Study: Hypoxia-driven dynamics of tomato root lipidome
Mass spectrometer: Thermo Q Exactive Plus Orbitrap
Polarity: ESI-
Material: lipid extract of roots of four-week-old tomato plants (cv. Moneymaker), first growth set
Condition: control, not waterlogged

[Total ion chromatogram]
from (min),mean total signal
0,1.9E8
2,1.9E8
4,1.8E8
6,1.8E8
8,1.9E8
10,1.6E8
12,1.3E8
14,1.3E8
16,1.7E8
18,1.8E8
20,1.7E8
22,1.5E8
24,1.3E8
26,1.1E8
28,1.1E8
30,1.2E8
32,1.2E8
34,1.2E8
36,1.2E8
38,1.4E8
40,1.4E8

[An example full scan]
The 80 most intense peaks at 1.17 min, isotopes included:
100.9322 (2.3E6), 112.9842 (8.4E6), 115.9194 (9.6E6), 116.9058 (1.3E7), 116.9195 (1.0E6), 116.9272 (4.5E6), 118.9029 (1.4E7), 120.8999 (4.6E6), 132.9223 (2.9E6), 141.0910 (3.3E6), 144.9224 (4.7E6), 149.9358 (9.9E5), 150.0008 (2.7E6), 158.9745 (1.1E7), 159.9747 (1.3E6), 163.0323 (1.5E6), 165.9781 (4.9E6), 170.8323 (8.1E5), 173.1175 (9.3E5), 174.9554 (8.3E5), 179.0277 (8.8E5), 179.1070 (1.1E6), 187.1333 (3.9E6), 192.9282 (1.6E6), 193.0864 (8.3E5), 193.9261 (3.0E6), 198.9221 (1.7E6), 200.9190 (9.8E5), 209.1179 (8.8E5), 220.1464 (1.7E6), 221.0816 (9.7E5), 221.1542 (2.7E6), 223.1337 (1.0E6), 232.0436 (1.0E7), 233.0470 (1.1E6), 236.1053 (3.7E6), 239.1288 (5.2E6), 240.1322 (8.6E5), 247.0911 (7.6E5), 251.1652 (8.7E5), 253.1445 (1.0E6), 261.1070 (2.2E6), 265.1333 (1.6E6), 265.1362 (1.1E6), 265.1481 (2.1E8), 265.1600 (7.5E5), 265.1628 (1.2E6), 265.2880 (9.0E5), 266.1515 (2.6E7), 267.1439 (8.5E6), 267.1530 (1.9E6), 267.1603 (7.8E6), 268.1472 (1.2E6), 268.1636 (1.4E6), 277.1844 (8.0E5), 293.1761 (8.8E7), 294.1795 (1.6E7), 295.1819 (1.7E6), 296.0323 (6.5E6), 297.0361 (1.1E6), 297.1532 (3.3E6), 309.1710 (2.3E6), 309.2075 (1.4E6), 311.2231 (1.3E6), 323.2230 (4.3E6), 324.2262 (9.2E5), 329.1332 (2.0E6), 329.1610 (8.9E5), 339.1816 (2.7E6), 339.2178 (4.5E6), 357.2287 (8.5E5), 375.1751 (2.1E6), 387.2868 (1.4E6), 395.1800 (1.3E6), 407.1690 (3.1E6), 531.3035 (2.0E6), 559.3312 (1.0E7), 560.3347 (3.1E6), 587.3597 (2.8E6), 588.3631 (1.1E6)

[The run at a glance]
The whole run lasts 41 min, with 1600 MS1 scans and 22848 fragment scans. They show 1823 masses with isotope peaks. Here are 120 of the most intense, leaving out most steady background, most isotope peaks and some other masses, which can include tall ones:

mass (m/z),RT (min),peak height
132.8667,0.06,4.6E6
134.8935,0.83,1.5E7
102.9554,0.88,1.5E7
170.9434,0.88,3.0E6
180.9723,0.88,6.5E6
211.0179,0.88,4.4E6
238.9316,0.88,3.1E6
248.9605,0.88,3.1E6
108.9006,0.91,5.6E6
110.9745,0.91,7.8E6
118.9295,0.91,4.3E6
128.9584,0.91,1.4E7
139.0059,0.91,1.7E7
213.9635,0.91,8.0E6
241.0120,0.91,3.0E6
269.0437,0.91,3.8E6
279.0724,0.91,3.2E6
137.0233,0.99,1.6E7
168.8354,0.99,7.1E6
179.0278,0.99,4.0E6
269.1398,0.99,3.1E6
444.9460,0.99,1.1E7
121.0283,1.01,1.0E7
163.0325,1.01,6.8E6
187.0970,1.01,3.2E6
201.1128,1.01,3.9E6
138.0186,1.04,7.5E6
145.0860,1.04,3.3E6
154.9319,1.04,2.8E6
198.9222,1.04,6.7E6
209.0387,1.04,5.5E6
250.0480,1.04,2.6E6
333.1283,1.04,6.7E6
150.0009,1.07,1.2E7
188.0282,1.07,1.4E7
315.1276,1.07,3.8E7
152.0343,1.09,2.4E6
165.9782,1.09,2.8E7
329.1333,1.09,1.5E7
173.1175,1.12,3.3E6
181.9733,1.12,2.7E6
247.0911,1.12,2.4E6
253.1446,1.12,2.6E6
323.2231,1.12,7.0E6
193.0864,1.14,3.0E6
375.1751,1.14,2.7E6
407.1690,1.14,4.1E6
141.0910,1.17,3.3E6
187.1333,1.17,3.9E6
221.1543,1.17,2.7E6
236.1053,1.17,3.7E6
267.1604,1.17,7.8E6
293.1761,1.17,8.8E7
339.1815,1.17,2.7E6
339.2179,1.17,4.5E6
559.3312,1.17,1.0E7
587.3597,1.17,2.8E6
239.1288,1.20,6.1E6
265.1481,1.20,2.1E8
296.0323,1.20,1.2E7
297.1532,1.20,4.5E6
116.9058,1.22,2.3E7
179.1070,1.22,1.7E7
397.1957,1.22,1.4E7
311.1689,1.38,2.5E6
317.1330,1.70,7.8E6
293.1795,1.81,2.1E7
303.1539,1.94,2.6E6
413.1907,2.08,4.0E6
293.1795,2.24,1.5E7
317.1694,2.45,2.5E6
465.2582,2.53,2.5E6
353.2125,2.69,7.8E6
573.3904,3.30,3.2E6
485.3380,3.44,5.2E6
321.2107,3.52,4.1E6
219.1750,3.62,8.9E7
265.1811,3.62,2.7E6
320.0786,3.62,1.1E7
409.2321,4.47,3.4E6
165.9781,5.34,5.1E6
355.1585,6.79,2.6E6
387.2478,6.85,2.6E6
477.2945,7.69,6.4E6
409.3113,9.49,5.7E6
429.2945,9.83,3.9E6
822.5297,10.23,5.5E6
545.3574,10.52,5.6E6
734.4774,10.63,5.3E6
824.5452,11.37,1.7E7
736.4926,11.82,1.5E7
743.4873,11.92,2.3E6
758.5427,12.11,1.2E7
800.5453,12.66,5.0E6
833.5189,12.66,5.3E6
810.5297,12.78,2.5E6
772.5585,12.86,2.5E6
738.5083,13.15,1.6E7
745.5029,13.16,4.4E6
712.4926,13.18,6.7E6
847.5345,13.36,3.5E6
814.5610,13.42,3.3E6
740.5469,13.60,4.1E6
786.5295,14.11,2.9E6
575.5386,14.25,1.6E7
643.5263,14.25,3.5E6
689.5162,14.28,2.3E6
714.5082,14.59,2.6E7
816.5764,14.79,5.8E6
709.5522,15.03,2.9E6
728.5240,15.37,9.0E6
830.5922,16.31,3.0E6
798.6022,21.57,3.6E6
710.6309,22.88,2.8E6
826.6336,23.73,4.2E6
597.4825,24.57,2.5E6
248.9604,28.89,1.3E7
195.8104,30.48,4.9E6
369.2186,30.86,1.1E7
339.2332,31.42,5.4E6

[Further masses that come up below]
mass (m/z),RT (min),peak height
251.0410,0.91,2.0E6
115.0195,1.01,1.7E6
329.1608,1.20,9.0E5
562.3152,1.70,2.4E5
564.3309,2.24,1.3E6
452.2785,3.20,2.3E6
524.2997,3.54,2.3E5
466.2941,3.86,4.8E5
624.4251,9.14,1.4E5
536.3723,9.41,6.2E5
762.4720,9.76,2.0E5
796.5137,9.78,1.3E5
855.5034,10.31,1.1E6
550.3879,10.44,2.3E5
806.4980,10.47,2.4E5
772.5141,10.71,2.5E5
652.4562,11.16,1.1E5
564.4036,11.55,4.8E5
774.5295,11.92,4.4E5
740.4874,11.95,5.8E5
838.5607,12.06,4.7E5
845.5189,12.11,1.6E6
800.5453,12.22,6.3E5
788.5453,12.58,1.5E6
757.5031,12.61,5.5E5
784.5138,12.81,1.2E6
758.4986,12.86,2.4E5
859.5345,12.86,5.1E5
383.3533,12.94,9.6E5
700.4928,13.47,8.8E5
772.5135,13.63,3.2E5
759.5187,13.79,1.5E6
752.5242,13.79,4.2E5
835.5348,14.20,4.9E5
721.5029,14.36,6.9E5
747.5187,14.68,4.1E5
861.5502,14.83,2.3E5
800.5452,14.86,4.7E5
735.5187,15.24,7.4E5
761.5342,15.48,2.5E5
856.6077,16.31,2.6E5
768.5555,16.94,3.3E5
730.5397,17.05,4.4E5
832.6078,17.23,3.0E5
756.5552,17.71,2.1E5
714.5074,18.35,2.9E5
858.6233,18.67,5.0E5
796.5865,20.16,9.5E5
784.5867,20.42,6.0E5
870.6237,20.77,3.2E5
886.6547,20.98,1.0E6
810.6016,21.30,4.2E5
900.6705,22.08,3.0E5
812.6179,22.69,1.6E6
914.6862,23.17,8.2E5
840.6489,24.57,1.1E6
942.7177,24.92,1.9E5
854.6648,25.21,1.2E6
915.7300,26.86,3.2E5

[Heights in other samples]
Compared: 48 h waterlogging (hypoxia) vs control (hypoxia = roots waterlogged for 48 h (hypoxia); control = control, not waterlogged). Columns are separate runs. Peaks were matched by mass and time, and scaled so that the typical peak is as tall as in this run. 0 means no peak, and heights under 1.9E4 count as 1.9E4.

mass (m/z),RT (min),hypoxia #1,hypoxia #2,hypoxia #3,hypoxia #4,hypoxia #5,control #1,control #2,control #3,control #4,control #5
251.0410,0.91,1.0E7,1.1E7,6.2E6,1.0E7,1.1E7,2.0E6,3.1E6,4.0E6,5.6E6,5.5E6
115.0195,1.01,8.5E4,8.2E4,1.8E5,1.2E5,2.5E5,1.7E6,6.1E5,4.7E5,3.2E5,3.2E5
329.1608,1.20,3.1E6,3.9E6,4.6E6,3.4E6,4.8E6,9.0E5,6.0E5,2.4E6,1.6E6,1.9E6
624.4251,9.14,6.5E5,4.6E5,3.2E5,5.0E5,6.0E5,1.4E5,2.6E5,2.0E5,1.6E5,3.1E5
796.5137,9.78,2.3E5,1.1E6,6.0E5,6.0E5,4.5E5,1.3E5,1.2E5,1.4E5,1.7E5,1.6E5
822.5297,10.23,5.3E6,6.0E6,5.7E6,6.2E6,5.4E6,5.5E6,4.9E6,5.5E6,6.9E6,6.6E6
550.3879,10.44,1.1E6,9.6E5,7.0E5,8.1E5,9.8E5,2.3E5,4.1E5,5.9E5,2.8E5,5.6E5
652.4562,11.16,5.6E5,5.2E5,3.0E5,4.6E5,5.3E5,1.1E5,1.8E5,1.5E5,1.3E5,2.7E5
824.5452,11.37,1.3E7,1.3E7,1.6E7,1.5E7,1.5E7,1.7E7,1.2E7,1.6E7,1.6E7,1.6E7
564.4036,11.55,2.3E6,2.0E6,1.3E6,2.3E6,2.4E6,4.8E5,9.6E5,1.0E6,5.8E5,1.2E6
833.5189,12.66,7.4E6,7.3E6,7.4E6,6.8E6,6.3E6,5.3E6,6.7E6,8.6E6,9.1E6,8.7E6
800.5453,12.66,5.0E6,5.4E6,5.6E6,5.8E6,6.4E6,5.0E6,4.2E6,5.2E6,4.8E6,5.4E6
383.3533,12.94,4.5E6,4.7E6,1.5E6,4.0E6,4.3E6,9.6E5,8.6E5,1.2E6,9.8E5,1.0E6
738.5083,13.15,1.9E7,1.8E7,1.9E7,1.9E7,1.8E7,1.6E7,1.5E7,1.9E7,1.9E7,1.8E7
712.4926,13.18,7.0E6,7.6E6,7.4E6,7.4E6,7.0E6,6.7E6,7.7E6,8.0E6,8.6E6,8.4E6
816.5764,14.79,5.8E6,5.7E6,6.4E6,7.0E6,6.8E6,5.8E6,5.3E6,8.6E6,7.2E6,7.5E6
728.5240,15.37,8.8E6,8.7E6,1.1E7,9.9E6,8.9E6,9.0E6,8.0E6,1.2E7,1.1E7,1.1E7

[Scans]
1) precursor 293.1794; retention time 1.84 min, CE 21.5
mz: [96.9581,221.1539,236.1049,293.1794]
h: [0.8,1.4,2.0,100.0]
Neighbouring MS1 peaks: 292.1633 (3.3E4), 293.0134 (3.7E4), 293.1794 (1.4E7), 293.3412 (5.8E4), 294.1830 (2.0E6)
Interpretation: [M-H]- of C14H30O4S; probably Myristyl sulfate, CCCCCCCCCCCCCCOS(=O)(=O)O or a near isomer.

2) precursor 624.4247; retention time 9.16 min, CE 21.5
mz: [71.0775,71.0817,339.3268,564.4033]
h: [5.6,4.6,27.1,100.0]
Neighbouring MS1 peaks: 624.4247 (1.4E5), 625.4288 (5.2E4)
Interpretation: Fragments are those of a lysophosphatidylcholine. Mass fits LPC 22:0, C30H62NO7P, as [M+HCOO]-. The spectrum gives chain length, not branching or attachment site.
Annotated peaks:
- 339.3268 C22H43O2-
- 564.4033 C29H59NO7P- (loss of C2H4O2)

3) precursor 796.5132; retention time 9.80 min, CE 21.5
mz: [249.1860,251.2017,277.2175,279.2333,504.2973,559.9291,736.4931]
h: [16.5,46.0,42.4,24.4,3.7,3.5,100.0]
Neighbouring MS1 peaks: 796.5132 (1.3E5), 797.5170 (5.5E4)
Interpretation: phosphatidylcholine; PC 34:5; C42H74NO8P; [M+HCOO]-.
Annotated peaks:
- 249.1860 C16H25O2-
- 251.2017 C16H27O2-
- 277.2175 C18H29O2-
- 279.2333 C18H31O2-
- 736.4931 C41H71NO8P- (loss of C2H4O2)

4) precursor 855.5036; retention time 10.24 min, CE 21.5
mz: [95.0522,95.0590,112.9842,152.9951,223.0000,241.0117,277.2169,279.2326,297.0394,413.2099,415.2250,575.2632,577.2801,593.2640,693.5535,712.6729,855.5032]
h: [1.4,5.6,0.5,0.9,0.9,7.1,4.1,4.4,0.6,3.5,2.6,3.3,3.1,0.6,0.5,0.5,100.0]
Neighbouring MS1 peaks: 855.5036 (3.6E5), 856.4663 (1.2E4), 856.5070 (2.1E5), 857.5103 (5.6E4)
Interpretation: phosphatidylinositol; PI 18:2_18:3; C45H77O13P; [M-H]-. Chain lengths come from the fragments; sn-positions and double-bond positions are open.
Annotated peaks:
- 152.9951 C3H6O5P-
- 241.0117 C6H10O8P-
- 277.2169 C18H29O2-
- 279.2326 C18H31O2-
- 297.0394 C16H9O6-
- 413.2099 C21H34O6P-
- 415.2250 C21H36O6P-
- 575.2632 C27H44O11P-
- 855.5032 precursor

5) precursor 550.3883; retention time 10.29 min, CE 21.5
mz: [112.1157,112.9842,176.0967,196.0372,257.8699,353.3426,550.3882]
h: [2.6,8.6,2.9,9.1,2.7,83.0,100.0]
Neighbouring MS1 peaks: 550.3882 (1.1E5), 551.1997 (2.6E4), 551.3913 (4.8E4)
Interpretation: Lipid: LPE 23:0 (C28H58NO7P, [M-H]-). Branching and the place of the chain on the backbone are not determined.
Annotated peaks:
- 196.0372 C5H11NO5P-
- 353.3426 C23H45O2-
- 550.3882 precursor

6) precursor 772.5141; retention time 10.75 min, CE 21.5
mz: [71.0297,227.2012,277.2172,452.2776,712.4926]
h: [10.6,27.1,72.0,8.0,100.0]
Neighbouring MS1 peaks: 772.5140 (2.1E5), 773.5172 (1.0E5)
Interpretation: [M+HCOO]- of PC 14:0_18:3, C40H74NO8P (rule-based lipid annotation). Chain lengths come from the fragments; sn-positions and double-bond positions are open.
Annotated peaks:
- 227.2012 C14H27O2-
- 277.2172 C18H29O2-
- 452.2776 C21H43NO7P-
- 712.4926 C39H71NO8P- (loss of C2H4O2)

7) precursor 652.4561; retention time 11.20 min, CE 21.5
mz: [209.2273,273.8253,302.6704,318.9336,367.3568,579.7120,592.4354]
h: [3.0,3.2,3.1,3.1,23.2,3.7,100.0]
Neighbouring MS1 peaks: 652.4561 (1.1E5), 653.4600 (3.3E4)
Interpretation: Fragments are those of a lysophosphatidylcholine. Mass fits LPC 24:0, C32H66NO7P, as [M+HCOO]-. The spectrum gives chain length, not branching or attachment site.
Annotated peaks:
- 592.4354 C31H63NO7P- (loss of C2H4O2)

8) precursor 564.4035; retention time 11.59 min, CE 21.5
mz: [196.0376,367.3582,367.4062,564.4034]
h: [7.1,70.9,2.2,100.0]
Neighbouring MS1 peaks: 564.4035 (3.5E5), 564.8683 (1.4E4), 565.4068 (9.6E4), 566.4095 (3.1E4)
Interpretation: Lipid: LPE 24:0 (C29H60NO7P, [M-H]-). The spectrum gives chain length, not branching or attachment site.
Annotated peaks:
- 196.0376 C5H11NO5P-
- 367.3582 C24H47O2-
- 564.4034 precursor

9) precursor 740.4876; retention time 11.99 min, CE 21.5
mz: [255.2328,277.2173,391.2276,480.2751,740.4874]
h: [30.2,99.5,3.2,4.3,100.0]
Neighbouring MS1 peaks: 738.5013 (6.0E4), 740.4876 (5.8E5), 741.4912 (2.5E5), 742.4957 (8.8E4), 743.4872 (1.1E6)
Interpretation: [M-H]- of C40H72NO9P; a weak lead is CCC=CCC=CCC=CCCCCCCCCCC(=O)OCC(COP(=O)(O)OCCNC(=O)CCCCCCCCCCC)OC(=O)CC or something close to it. (p = 0.53). Likely class: Glycerophospholipids.
Annotated peaks:
- 255.2328 C16H31O2-
- 277.2173 C18H29O2-
- 740.4874 precursor

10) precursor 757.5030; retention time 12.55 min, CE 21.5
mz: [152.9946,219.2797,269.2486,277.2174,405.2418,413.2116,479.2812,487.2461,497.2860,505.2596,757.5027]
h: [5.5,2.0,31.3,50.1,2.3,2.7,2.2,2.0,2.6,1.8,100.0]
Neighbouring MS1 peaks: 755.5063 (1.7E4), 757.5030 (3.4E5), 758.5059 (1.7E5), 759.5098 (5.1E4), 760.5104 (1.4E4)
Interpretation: Lipid: PG 17:0_18:3 (C41H75O10P, [M-H]-).
Annotated peaks:
- 269.2486 C17H33O2-
- 277.2174 C18H29O2-
- 405.2418 C20H38O6P-
- 413.2116 C28H29O3-
- 487.2461 C24H40O8P-
- 757.5027 precursor

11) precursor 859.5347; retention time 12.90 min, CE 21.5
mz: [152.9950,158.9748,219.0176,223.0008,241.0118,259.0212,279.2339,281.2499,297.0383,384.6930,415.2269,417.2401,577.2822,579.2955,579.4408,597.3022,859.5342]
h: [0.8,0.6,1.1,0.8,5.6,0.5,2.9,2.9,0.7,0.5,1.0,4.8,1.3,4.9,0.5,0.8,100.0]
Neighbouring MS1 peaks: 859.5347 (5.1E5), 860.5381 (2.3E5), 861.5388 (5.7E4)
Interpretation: Lipid: PI 18:1_18:2 (C45H81O13P, [M-H]-).
Annotated peaks:
- 152.9950 C3H6O5P-
- 223.0008 C6H8O7P-
- 241.0118 C6H10O8P-
- 297.0383 C9H14O9P-
- 415.2269 C28H31O3-
- 417.2401 C21H38O6P-
- 579.2955 C27H48O11P-
- 579.4408 C31H64O7P-
- 859.5342 precursor

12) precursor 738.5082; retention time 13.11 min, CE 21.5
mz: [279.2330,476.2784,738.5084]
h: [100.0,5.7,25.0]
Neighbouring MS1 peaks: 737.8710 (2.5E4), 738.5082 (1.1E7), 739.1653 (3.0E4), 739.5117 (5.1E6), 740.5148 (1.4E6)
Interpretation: [M-H]- of PE 18:2_18:2, C41H74NO8P (rule-based lipid annotation).
Annotated peaks:
- 279.2330 C18H31O2-
- 476.2784 C23H43NO7P-
- 738.5084 precursor

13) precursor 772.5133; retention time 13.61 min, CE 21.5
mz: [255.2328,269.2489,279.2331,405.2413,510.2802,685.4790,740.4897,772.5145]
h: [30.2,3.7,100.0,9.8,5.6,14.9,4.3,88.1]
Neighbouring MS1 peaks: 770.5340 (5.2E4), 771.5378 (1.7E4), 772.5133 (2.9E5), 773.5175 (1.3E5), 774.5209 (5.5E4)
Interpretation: PS 17:0_18:2, C41H76NO10P, [M-H]-; phosphatidylserine by its class-specific fragments. Double-bond positions are not determined.
Annotated peaks:
- 255.2328 C16H31O2-
- 279.2331 C18H31O2-
- 405.2413 C20H38O6P-
- 772.5145 precursor

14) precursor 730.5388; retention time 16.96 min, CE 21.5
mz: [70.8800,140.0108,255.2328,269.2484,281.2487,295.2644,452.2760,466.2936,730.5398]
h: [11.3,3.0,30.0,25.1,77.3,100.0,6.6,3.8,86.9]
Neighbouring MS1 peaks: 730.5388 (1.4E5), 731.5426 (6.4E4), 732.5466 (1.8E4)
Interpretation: [M-H]- of PE 35:1, C40H78NO8P (rule-based lipid annotation).
Annotated peaks:
- 255.2328 C16H31O2-
- 269.2484 C17H33O2-
- 281.2487 C18H33O2-
- 295.2644 C19H35O2-
- 730.5398 precursor

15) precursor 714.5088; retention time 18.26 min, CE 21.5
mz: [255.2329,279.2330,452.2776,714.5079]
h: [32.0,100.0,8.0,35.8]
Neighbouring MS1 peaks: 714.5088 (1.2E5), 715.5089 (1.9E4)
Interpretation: Level 3: PE 16:0_18:2 | C39H74NO8P | [M-H]-. Double-bond positions are not determined.
Annotated peaks:
- 255.2329 C16H31O2-
- 279.2330 C18H31O2-
- 452.2776 C21H43NO7P-
- 714.5079 precursor

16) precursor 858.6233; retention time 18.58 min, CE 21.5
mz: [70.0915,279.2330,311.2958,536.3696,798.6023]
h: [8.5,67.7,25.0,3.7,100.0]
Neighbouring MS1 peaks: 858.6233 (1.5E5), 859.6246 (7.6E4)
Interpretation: Fragments are those of a phosphatidylcholine. Mass fits PC 18:2_20:0, C46H88NO8P, as [M+HCOO]-. Chain lengths come from the fragments; sn-positions and double-bond positions are open.
Annotated peaks:
- 279.2330 C18H31O2-
- 311.2958 C20H39O2-
- 798.6023 C45H85NO8P- (loss of C2H4O2)

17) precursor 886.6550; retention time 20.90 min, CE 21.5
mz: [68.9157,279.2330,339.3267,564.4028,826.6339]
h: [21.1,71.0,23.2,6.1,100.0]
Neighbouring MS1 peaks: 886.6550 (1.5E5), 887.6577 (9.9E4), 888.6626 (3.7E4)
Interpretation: Fragments are those of a phosphatidylcholine. Mass fits PC 18:2_22:0, C48H92NO8P, as [M+HCOO]-.
Annotated peaks:
- 279.2330 C18H31O2-
- 339.3267 C22H43O2-
- 564.4028 C29H59NO7P-
- 826.6339 C47H89NO8P- (loss of C2H4O2)

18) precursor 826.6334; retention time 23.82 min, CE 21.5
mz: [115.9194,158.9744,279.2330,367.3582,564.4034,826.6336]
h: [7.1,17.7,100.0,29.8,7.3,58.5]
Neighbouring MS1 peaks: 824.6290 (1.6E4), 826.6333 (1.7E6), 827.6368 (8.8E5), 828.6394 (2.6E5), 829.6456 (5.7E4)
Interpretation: Level 3: PE 18:2_24:0 | C47H90NO8P | [M-H]-. Double-bond positions are not determined.
Annotated peaks:
- 279.2330 C18H31O2-
- 367.3582 C24H47O2-
- 564.4034 C29H59NO7P-
- 826.6336 precursor

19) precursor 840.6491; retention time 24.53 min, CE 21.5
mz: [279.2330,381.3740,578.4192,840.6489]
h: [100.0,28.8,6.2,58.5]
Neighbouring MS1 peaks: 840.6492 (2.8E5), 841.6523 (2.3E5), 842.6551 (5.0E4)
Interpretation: Lipid: PE 18:2_25:0 (C48H92NO8P, [M-H]-). Chain lengths come from the fragments; sn-positions and double-bond positions are open.
Annotated peaks:
- 279.2330 C18H31O2-
- 381.3740 C25H49O2-
- 578.4192 C30H61NO7P-
- 840.6489 precursor

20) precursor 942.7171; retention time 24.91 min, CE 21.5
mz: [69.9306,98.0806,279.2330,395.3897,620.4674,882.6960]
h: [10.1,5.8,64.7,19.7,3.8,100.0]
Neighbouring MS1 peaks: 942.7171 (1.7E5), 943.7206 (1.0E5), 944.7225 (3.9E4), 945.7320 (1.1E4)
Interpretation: Fragments are those of a phosphatidylcholine. Mass fits PC 18:2_26:0, C52H100NO8P, as [M+HCOO]-. Chain lengths come from the fragments; sn-positions and double-bond positions are open.
Annotated peaks:
- 279.2330 C18H31O2-
- 395.3897 C26H51O2-
- 882.6960 C51H97NO8P- (loss of C2H4O2)

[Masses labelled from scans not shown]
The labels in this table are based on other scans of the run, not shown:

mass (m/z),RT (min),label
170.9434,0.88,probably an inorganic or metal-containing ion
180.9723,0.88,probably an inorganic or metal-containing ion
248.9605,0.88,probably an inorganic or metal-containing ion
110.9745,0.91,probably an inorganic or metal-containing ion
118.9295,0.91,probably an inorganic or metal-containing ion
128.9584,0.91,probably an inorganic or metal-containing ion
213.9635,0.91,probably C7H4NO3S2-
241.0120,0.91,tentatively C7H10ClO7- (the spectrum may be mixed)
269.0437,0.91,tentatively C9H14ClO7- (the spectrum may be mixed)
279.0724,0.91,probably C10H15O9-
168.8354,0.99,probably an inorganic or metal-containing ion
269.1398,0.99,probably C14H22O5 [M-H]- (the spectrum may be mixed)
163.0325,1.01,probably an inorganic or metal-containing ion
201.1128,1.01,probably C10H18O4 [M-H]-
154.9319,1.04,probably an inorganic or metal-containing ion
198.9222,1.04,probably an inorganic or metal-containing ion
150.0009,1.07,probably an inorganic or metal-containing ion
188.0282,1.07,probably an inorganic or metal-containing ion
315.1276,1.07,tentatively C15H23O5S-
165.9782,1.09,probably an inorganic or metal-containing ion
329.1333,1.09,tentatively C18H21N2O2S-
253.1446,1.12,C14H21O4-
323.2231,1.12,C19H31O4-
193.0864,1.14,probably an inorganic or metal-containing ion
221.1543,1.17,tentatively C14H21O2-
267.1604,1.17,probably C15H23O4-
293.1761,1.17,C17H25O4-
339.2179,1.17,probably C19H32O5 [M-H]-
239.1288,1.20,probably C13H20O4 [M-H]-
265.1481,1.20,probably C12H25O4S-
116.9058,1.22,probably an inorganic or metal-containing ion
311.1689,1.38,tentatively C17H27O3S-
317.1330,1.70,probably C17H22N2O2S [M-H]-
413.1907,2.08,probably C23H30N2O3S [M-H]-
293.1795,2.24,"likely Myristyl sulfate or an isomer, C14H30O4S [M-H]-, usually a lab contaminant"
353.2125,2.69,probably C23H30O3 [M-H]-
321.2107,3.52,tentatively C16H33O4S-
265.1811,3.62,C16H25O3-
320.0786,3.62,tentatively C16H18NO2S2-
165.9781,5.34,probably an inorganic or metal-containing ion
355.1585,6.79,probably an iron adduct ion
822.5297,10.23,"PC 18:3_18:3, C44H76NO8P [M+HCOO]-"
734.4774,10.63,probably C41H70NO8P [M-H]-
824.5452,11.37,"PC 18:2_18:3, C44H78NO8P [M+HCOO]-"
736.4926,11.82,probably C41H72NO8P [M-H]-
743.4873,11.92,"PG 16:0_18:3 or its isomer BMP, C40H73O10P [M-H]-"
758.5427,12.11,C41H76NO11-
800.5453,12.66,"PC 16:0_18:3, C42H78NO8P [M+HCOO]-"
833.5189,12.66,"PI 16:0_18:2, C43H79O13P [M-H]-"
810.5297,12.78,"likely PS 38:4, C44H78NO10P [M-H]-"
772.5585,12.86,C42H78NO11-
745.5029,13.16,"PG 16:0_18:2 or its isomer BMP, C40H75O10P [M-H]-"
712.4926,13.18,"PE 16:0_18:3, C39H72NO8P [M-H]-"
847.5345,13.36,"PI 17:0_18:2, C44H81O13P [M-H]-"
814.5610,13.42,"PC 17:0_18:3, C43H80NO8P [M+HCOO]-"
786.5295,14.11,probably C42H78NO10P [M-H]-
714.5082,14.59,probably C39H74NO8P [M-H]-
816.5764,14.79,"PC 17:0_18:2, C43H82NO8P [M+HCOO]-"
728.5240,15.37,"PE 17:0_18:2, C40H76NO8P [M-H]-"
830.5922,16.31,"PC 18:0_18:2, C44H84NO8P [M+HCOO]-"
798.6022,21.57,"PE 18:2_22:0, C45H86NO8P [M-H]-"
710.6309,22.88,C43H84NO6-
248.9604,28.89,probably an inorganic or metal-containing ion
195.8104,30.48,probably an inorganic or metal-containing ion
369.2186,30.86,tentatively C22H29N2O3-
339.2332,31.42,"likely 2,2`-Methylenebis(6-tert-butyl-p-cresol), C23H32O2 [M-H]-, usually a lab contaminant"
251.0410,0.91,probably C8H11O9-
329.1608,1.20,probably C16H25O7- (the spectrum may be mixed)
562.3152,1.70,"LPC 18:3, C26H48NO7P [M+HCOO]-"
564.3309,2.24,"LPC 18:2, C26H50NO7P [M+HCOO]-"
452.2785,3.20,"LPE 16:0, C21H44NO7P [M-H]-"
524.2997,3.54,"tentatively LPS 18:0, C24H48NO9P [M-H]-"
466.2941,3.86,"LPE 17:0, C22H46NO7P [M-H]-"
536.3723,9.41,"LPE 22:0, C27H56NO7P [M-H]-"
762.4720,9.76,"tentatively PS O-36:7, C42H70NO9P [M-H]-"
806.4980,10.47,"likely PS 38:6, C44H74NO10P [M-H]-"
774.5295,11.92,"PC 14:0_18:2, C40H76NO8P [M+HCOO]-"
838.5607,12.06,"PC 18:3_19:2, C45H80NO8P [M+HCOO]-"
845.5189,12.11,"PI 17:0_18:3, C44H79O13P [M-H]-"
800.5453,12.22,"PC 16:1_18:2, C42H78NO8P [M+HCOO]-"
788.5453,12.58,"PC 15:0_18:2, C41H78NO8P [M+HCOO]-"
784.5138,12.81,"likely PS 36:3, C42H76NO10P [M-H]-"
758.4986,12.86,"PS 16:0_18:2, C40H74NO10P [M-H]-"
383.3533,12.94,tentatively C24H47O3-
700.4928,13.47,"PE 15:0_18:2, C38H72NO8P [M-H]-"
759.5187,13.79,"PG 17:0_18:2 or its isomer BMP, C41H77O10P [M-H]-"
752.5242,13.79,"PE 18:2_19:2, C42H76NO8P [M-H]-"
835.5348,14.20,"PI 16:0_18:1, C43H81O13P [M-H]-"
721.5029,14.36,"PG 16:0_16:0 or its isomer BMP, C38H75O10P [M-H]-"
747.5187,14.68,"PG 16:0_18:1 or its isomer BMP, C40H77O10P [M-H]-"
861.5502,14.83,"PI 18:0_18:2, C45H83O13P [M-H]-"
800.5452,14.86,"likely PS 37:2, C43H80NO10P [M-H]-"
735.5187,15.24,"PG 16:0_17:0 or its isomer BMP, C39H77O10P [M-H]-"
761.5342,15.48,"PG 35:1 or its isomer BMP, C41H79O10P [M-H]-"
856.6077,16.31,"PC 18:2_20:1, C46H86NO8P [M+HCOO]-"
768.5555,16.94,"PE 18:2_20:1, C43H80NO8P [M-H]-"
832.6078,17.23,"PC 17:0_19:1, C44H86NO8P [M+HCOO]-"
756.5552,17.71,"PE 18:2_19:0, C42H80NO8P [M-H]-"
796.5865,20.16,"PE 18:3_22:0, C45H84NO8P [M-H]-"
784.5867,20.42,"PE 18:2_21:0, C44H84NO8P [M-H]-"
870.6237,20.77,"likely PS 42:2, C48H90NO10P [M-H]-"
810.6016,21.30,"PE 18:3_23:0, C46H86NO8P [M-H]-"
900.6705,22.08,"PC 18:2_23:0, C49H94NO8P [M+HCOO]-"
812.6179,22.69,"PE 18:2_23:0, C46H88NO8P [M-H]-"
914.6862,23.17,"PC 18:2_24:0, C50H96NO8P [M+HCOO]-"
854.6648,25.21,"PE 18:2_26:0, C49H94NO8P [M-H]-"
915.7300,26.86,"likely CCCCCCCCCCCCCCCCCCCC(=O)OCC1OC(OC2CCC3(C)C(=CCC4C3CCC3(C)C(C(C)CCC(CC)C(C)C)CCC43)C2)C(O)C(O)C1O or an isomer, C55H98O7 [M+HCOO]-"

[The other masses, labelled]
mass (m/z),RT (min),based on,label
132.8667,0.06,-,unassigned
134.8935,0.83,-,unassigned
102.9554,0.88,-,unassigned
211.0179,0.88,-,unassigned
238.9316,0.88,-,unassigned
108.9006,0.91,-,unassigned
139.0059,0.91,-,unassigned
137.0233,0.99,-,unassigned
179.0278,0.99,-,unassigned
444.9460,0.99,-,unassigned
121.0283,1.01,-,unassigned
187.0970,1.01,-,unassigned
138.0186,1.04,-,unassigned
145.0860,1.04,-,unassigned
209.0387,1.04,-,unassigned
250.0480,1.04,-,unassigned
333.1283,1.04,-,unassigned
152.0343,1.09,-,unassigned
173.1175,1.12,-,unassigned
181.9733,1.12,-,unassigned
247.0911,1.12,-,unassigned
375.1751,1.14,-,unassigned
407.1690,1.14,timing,probably [M+CF3COO]- of the molecule that gives 293.1761 (C17H26O4)
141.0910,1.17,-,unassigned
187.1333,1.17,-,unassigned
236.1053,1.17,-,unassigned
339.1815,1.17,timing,probably [M+HCOO]- of the molecule that gives 293.1761 (C17H26O4)
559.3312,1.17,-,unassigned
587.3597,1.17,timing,probably [2M-H]- of the molecule that gives 293.1761 (C17H26O4)
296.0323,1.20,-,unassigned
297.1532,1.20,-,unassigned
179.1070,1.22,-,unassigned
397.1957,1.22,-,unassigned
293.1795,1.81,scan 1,"likely Myristyl sulfate or an isomer, C14H30O4S [M-H]-, usually a lab contaminant"
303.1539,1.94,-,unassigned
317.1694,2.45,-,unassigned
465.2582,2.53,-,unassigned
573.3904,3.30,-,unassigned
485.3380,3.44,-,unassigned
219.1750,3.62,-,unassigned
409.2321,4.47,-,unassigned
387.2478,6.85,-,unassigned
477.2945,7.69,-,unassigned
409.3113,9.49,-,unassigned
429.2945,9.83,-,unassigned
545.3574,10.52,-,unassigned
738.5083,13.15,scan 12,"PE 18:2_18:2, C41H74NO8P [M-H]-"
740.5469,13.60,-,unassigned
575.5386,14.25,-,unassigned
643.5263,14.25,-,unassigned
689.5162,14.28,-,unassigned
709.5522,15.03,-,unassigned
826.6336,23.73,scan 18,"PE 18:2_24:0, C47H90NO8P [M-H]-"
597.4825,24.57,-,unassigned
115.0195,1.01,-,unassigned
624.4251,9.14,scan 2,"LPC 22:0, C30H62NO7P [M+HCOO]-"
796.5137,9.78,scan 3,"PC 34:5, C42H74NO8P [M+HCOO]-"
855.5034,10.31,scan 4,"PI 18:2_18:3, C45H77O13P [M-H]-"
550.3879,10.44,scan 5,"LPE 23:0, C28H58NO7P [M-H]-"
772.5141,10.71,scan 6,"PC 14:0_18:3, C40H74NO8P [M+HCOO]-"
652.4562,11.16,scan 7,"LPC 24:0, C32H66NO7P [M+HCOO]-"
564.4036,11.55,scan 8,"LPE 24:0, C29H60NO7P [M-H]-"
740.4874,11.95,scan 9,"tentatively CCC=CCC=CCC=CCCCCCCCCCC(=O)OCC(COP(=O)(O)OCCNC(=O)CCCCCCCCCCC)OC(=O)CC or an isomer, C40H72NO9P [M-H]-"
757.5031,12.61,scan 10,"PG 17:0_18:3 or its isomer BMP, C41H75O10P [M-H]-"
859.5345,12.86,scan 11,"PI 18:1_18:2, C45H81O13P [M-H]-"
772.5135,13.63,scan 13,"PS 17:0_18:2, C41H76NO10P [M-H]-"
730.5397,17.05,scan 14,"PE 35:1, C40H78NO8P [M-H]-"
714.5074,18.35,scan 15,"PE 16:0_18:2, C39H74NO8P [M-H]-"
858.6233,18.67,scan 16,"PC 18:2_20:0, C46H88NO8P [M+HCOO]-"
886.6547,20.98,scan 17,"PC 18:2_22:0, C48H92NO8P [M+HCOO]-"
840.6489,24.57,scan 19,"PE 18:2_25:0, C48H92NO8P [M-H]-"
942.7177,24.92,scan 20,"PC 18:2_26:0, C52H100NO8P [M+HCOO]-"

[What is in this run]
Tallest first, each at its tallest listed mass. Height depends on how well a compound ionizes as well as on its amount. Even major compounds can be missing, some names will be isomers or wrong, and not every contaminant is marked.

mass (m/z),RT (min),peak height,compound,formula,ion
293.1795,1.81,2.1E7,"likely Myristyl sulfate or an isomer, usually a lab contaminant",C14H30O4S,[M-H]-
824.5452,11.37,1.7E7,PC 18:2_18:3,C44H78NO8P,[M+HCOO]-
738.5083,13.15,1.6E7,PE 18:2_18:2,C41H74NO8P,[M-H]-
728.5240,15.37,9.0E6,PE 17:0_18:2,C40H76NO8P,[M-H]-
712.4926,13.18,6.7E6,PE 16:0_18:3,C39H72NO8P,[M-H]-
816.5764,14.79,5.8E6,PC 17:0_18:2,C43H82NO8P,[M+HCOO]-
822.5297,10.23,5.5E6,PC 18:3_18:3,C44H76NO8P,[M+HCOO]-
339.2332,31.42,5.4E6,"likely 2,2`-Methylenebis(6-tert-butyl-p-cresol), usually a lab contaminant",C23H32O2,[M-H]-
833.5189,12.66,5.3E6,PI 16:0_18:2,C43H79O13P,[M-H]-
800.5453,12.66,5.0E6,PC 16:0_18:3,C42H78NO8P,[M+HCOO]-
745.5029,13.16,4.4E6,PG 16:0_18:2 or its isomer BMP,C40H75O10P,[M-H]-
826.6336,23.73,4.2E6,PE 18:2_24:0,C47H90NO8P,[M-H]-
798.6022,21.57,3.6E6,PE 18:2_22:0,C45H86NO8P,[M-H]-
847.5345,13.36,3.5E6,PI 17:0_18:2,C44H81O13P,[M-H]-
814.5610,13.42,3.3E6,PC 17:0_18:3,C43H80NO8P,[M+HCOO]-
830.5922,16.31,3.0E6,PC 18:0_18:2,C44H84NO8P,[M+HCOO]-
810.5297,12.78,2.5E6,likely PS 38:4,C44H78NO10P,[M-H]-
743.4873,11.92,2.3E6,PG 16:0_18:3 or its isomer BMP,C40H73O10P,[M-H]-
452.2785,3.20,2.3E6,LPE 16:0,C21H44NO7P,[M-H]-
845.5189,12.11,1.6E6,PI 17:0_18:3,C44H79O13P,[M-H]-
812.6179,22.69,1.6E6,PE 18:2_23:0,C46H88NO8P,[M-H]-
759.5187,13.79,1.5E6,PG 17:0_18:2 or its isomer BMP,C41H77O10P,[M-H]-
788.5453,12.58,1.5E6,PC 15:0_18:2,C41H78NO8P,[M+HCOO]-
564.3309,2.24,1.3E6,LPC 18:2,C26H50NO7P,[M+HCOO]-
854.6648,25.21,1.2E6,PE 18:2_26:0,C49H94NO8P,[M-H]-
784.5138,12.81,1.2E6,likely PS 36:3,C42H76NO10P,[M-H]-
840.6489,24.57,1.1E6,PE 18:2_25:0,C48H92NO8P,[M-H]-
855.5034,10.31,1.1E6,PI 18:2_18:3,C45H77O13P,[M-H]-
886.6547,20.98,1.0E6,PC 18:2_22:0,C48H92NO8P,[M+HCOO]-
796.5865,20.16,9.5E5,PE 18:3_22:0,C45H84NO8P,[M-H]-
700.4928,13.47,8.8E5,PE 15:0_18:2,C38H72NO8P,[M-H]-
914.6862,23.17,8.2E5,PC 18:2_24:0,C50H96NO8P,[M+HCOO]-
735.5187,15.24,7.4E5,PG 16:0_17:0 or its isomer BMP,C39H77O10P,[M-H]-
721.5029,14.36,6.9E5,PG 16:0_16:0 or its isomer BMP,C38H75O10P,[M-H]-
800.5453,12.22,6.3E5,PC 16:1_18:2,C42H78NO8P,[M+HCOO]-
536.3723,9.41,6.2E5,LPE 22:0,C27H56NO7P,[M-H]-
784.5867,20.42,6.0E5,PE 18:2_21:0,C44H84NO8P,[M-H]-
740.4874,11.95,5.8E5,tentatively CCC=CCC=CCC=CCCCCCCCCCC(=O)OCC(COP(=O)(O)OCCNC(=O)CCCCCCCCCCC)OC(=O)CC or an isomer,C40H72NO9P,[M-H]-
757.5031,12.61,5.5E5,PG 17:0_18:3 or its isomer BMP,C41H75O10P,[M-H]-
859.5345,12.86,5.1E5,PI 18:1_18:2,C45H81O13P,[M-H]-
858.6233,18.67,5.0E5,PC 18:2_20:0,C46H88NO8P,[M+HCOO]-
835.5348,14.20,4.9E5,PI 16:0_18:1,C43H81O13P,[M-H]-
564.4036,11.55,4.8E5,LPE 24:0,C29H60NO7P,[M-H]-
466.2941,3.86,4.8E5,LPE 17:0,C22H46NO7P,[M-H]-
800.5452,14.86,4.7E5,likely PS 37:2,C43H80NO10P,[M-H]-
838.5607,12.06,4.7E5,PC 18:3_19:2,C45H80NO8P,[M+HCOO]-
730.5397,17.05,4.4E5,PE 35:1,C40H78NO8P,[M-H]-
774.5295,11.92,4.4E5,PC 14:0_18:2,C40H76NO8P,[M+HCOO]-
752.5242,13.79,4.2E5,PE 18:2_19:2,C42H76NO8P,[M-H]-
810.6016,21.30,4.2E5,PE 18:3_23:0,C46H86NO8P,[M-H]-
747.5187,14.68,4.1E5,PG 16:0_18:1 or its isomer BMP,C40H77O10P,[M-H]-
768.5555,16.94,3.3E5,PE 18:2_20:1,C43H80NO8P,[M-H]-
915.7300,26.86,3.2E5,likely CCCCCCCCCCCCCCCCCCCC(=O)OCC1OC(OC2CCC3(C)C(=CCC4C3CCC3(C)C(C(C)CCC(CC)C(C)C)CCC43)C2)C(O)C(O)C1O or an isomer,C55H98O7,[M+HCOO]-
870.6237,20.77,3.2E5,likely PS 42:2,C48H90NO10P,[M-H]-
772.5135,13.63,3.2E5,PS 17:0_18:2,C41H76NO10P,[M-H]-
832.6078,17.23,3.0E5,PC 17:0_19:1,C44H86NO8P,[M+HCOO]-
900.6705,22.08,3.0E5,PC 18:2_23:0,C49H94NO8P,[M+HCOO]-
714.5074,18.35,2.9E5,PE 16:0_18:2,C39H74NO8P,[M-H]-
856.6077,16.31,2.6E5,PC 18:2_20:1,C46H86NO8P,[M+HCOO]-
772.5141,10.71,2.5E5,PC 14:0_18:3,C40H74NO8P,[M+HCOO]-
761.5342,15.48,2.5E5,PG 35:1 or its isomer BMP,C41H79O10P,[M-H]-
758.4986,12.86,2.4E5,PS 16:0_18:2,C40H74NO10P,[M-H]-
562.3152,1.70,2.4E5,LPC 18:3,C26H48NO7P,[M+HCOO]-
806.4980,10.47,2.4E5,likely PS 38:6,C44H74NO10P,[M-H]-
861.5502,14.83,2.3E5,PI 18:0_18:2,C45H83O13P,[M-H]-
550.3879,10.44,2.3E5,LPE 23:0,C28H58NO7P,[M-H]-
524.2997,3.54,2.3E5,tentatively LPS 18:0,C24H48NO9P,[M-H]-
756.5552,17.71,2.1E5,PE 18:2_19:0,C42H80NO8P,[M-H]-
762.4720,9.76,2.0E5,tentatively PS O-36:7,C42H70NO9P,[M-H]-
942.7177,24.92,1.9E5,PC 18:2_26:0,C52H100NO8P,[M+HCOO]-

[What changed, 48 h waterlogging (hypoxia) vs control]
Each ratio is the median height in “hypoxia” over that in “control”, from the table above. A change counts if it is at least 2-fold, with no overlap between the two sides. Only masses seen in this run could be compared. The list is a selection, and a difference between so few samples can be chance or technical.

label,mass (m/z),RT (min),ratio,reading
tentatively C24H47O3-,383.3533,12.94,4.4,higher in hypoxia
"PC 34:5, C42H74NO8P [M+HCOO]-",796.5137,9.78,4.3,higher in hypoxia
"LPC 24:0, C32H66NO7P [M+HCOO]-",652.4562,11.16,3.5,higher in hypoxia
"LPC 22:0, C30H62NO7P [M+HCOO]-",624.4251,9.14,2.5,higher in hypoxia
probably C8H11O9-,251.0410,0.91,2.5,higher in hypoxia
probably C16H25O7- (the spectrum may be mixed),329.1608,1.20,2.4,higher in hypoxia
"LPE 24:0, C29H60NO7P [M-H]-",564.4036,11.55,2.4,higher in hypoxia
"LPE 23:0, C28H58NO7P [M-H]-",550.3879,10.44,2.3,higher in hypoxia
"PC 16:0_18:3, C42H78NO8P [M+HCOO]-",800.5453,12.66,1.1,no clear change
"PE 18:2_18:2, C41H74NO8P [M-H]-",738.5083,13.15,1.1,no clear change
"PC 18:3_18:3, C44H76NO8P [M+HCOO]-",822.5297,10.23,1,no clear change
"PC 18:2_18:3, C44H78NO8P [M+HCOO]-",824.5452,11.37,0.94,no clear change
"PE 16:0_18:3, C39H72NO8P [M-H]-",712.4926,13.18,0.93,no clear change
"PC 17:0_18:2, C43H82NO8P [M+HCOO]-",816.5764,14.79,0.89,no clear change
"PI 16:0_18:2, C43H79O13P [M-H]-",833.5189,12.66,0.85,no clear change
"PE 17:0_18:2, C40H76NO8P [M-H]-",728.5240,15.37,0.81,no clear change
unassigned,115.0195,1.01,0.26,lower in hypoxia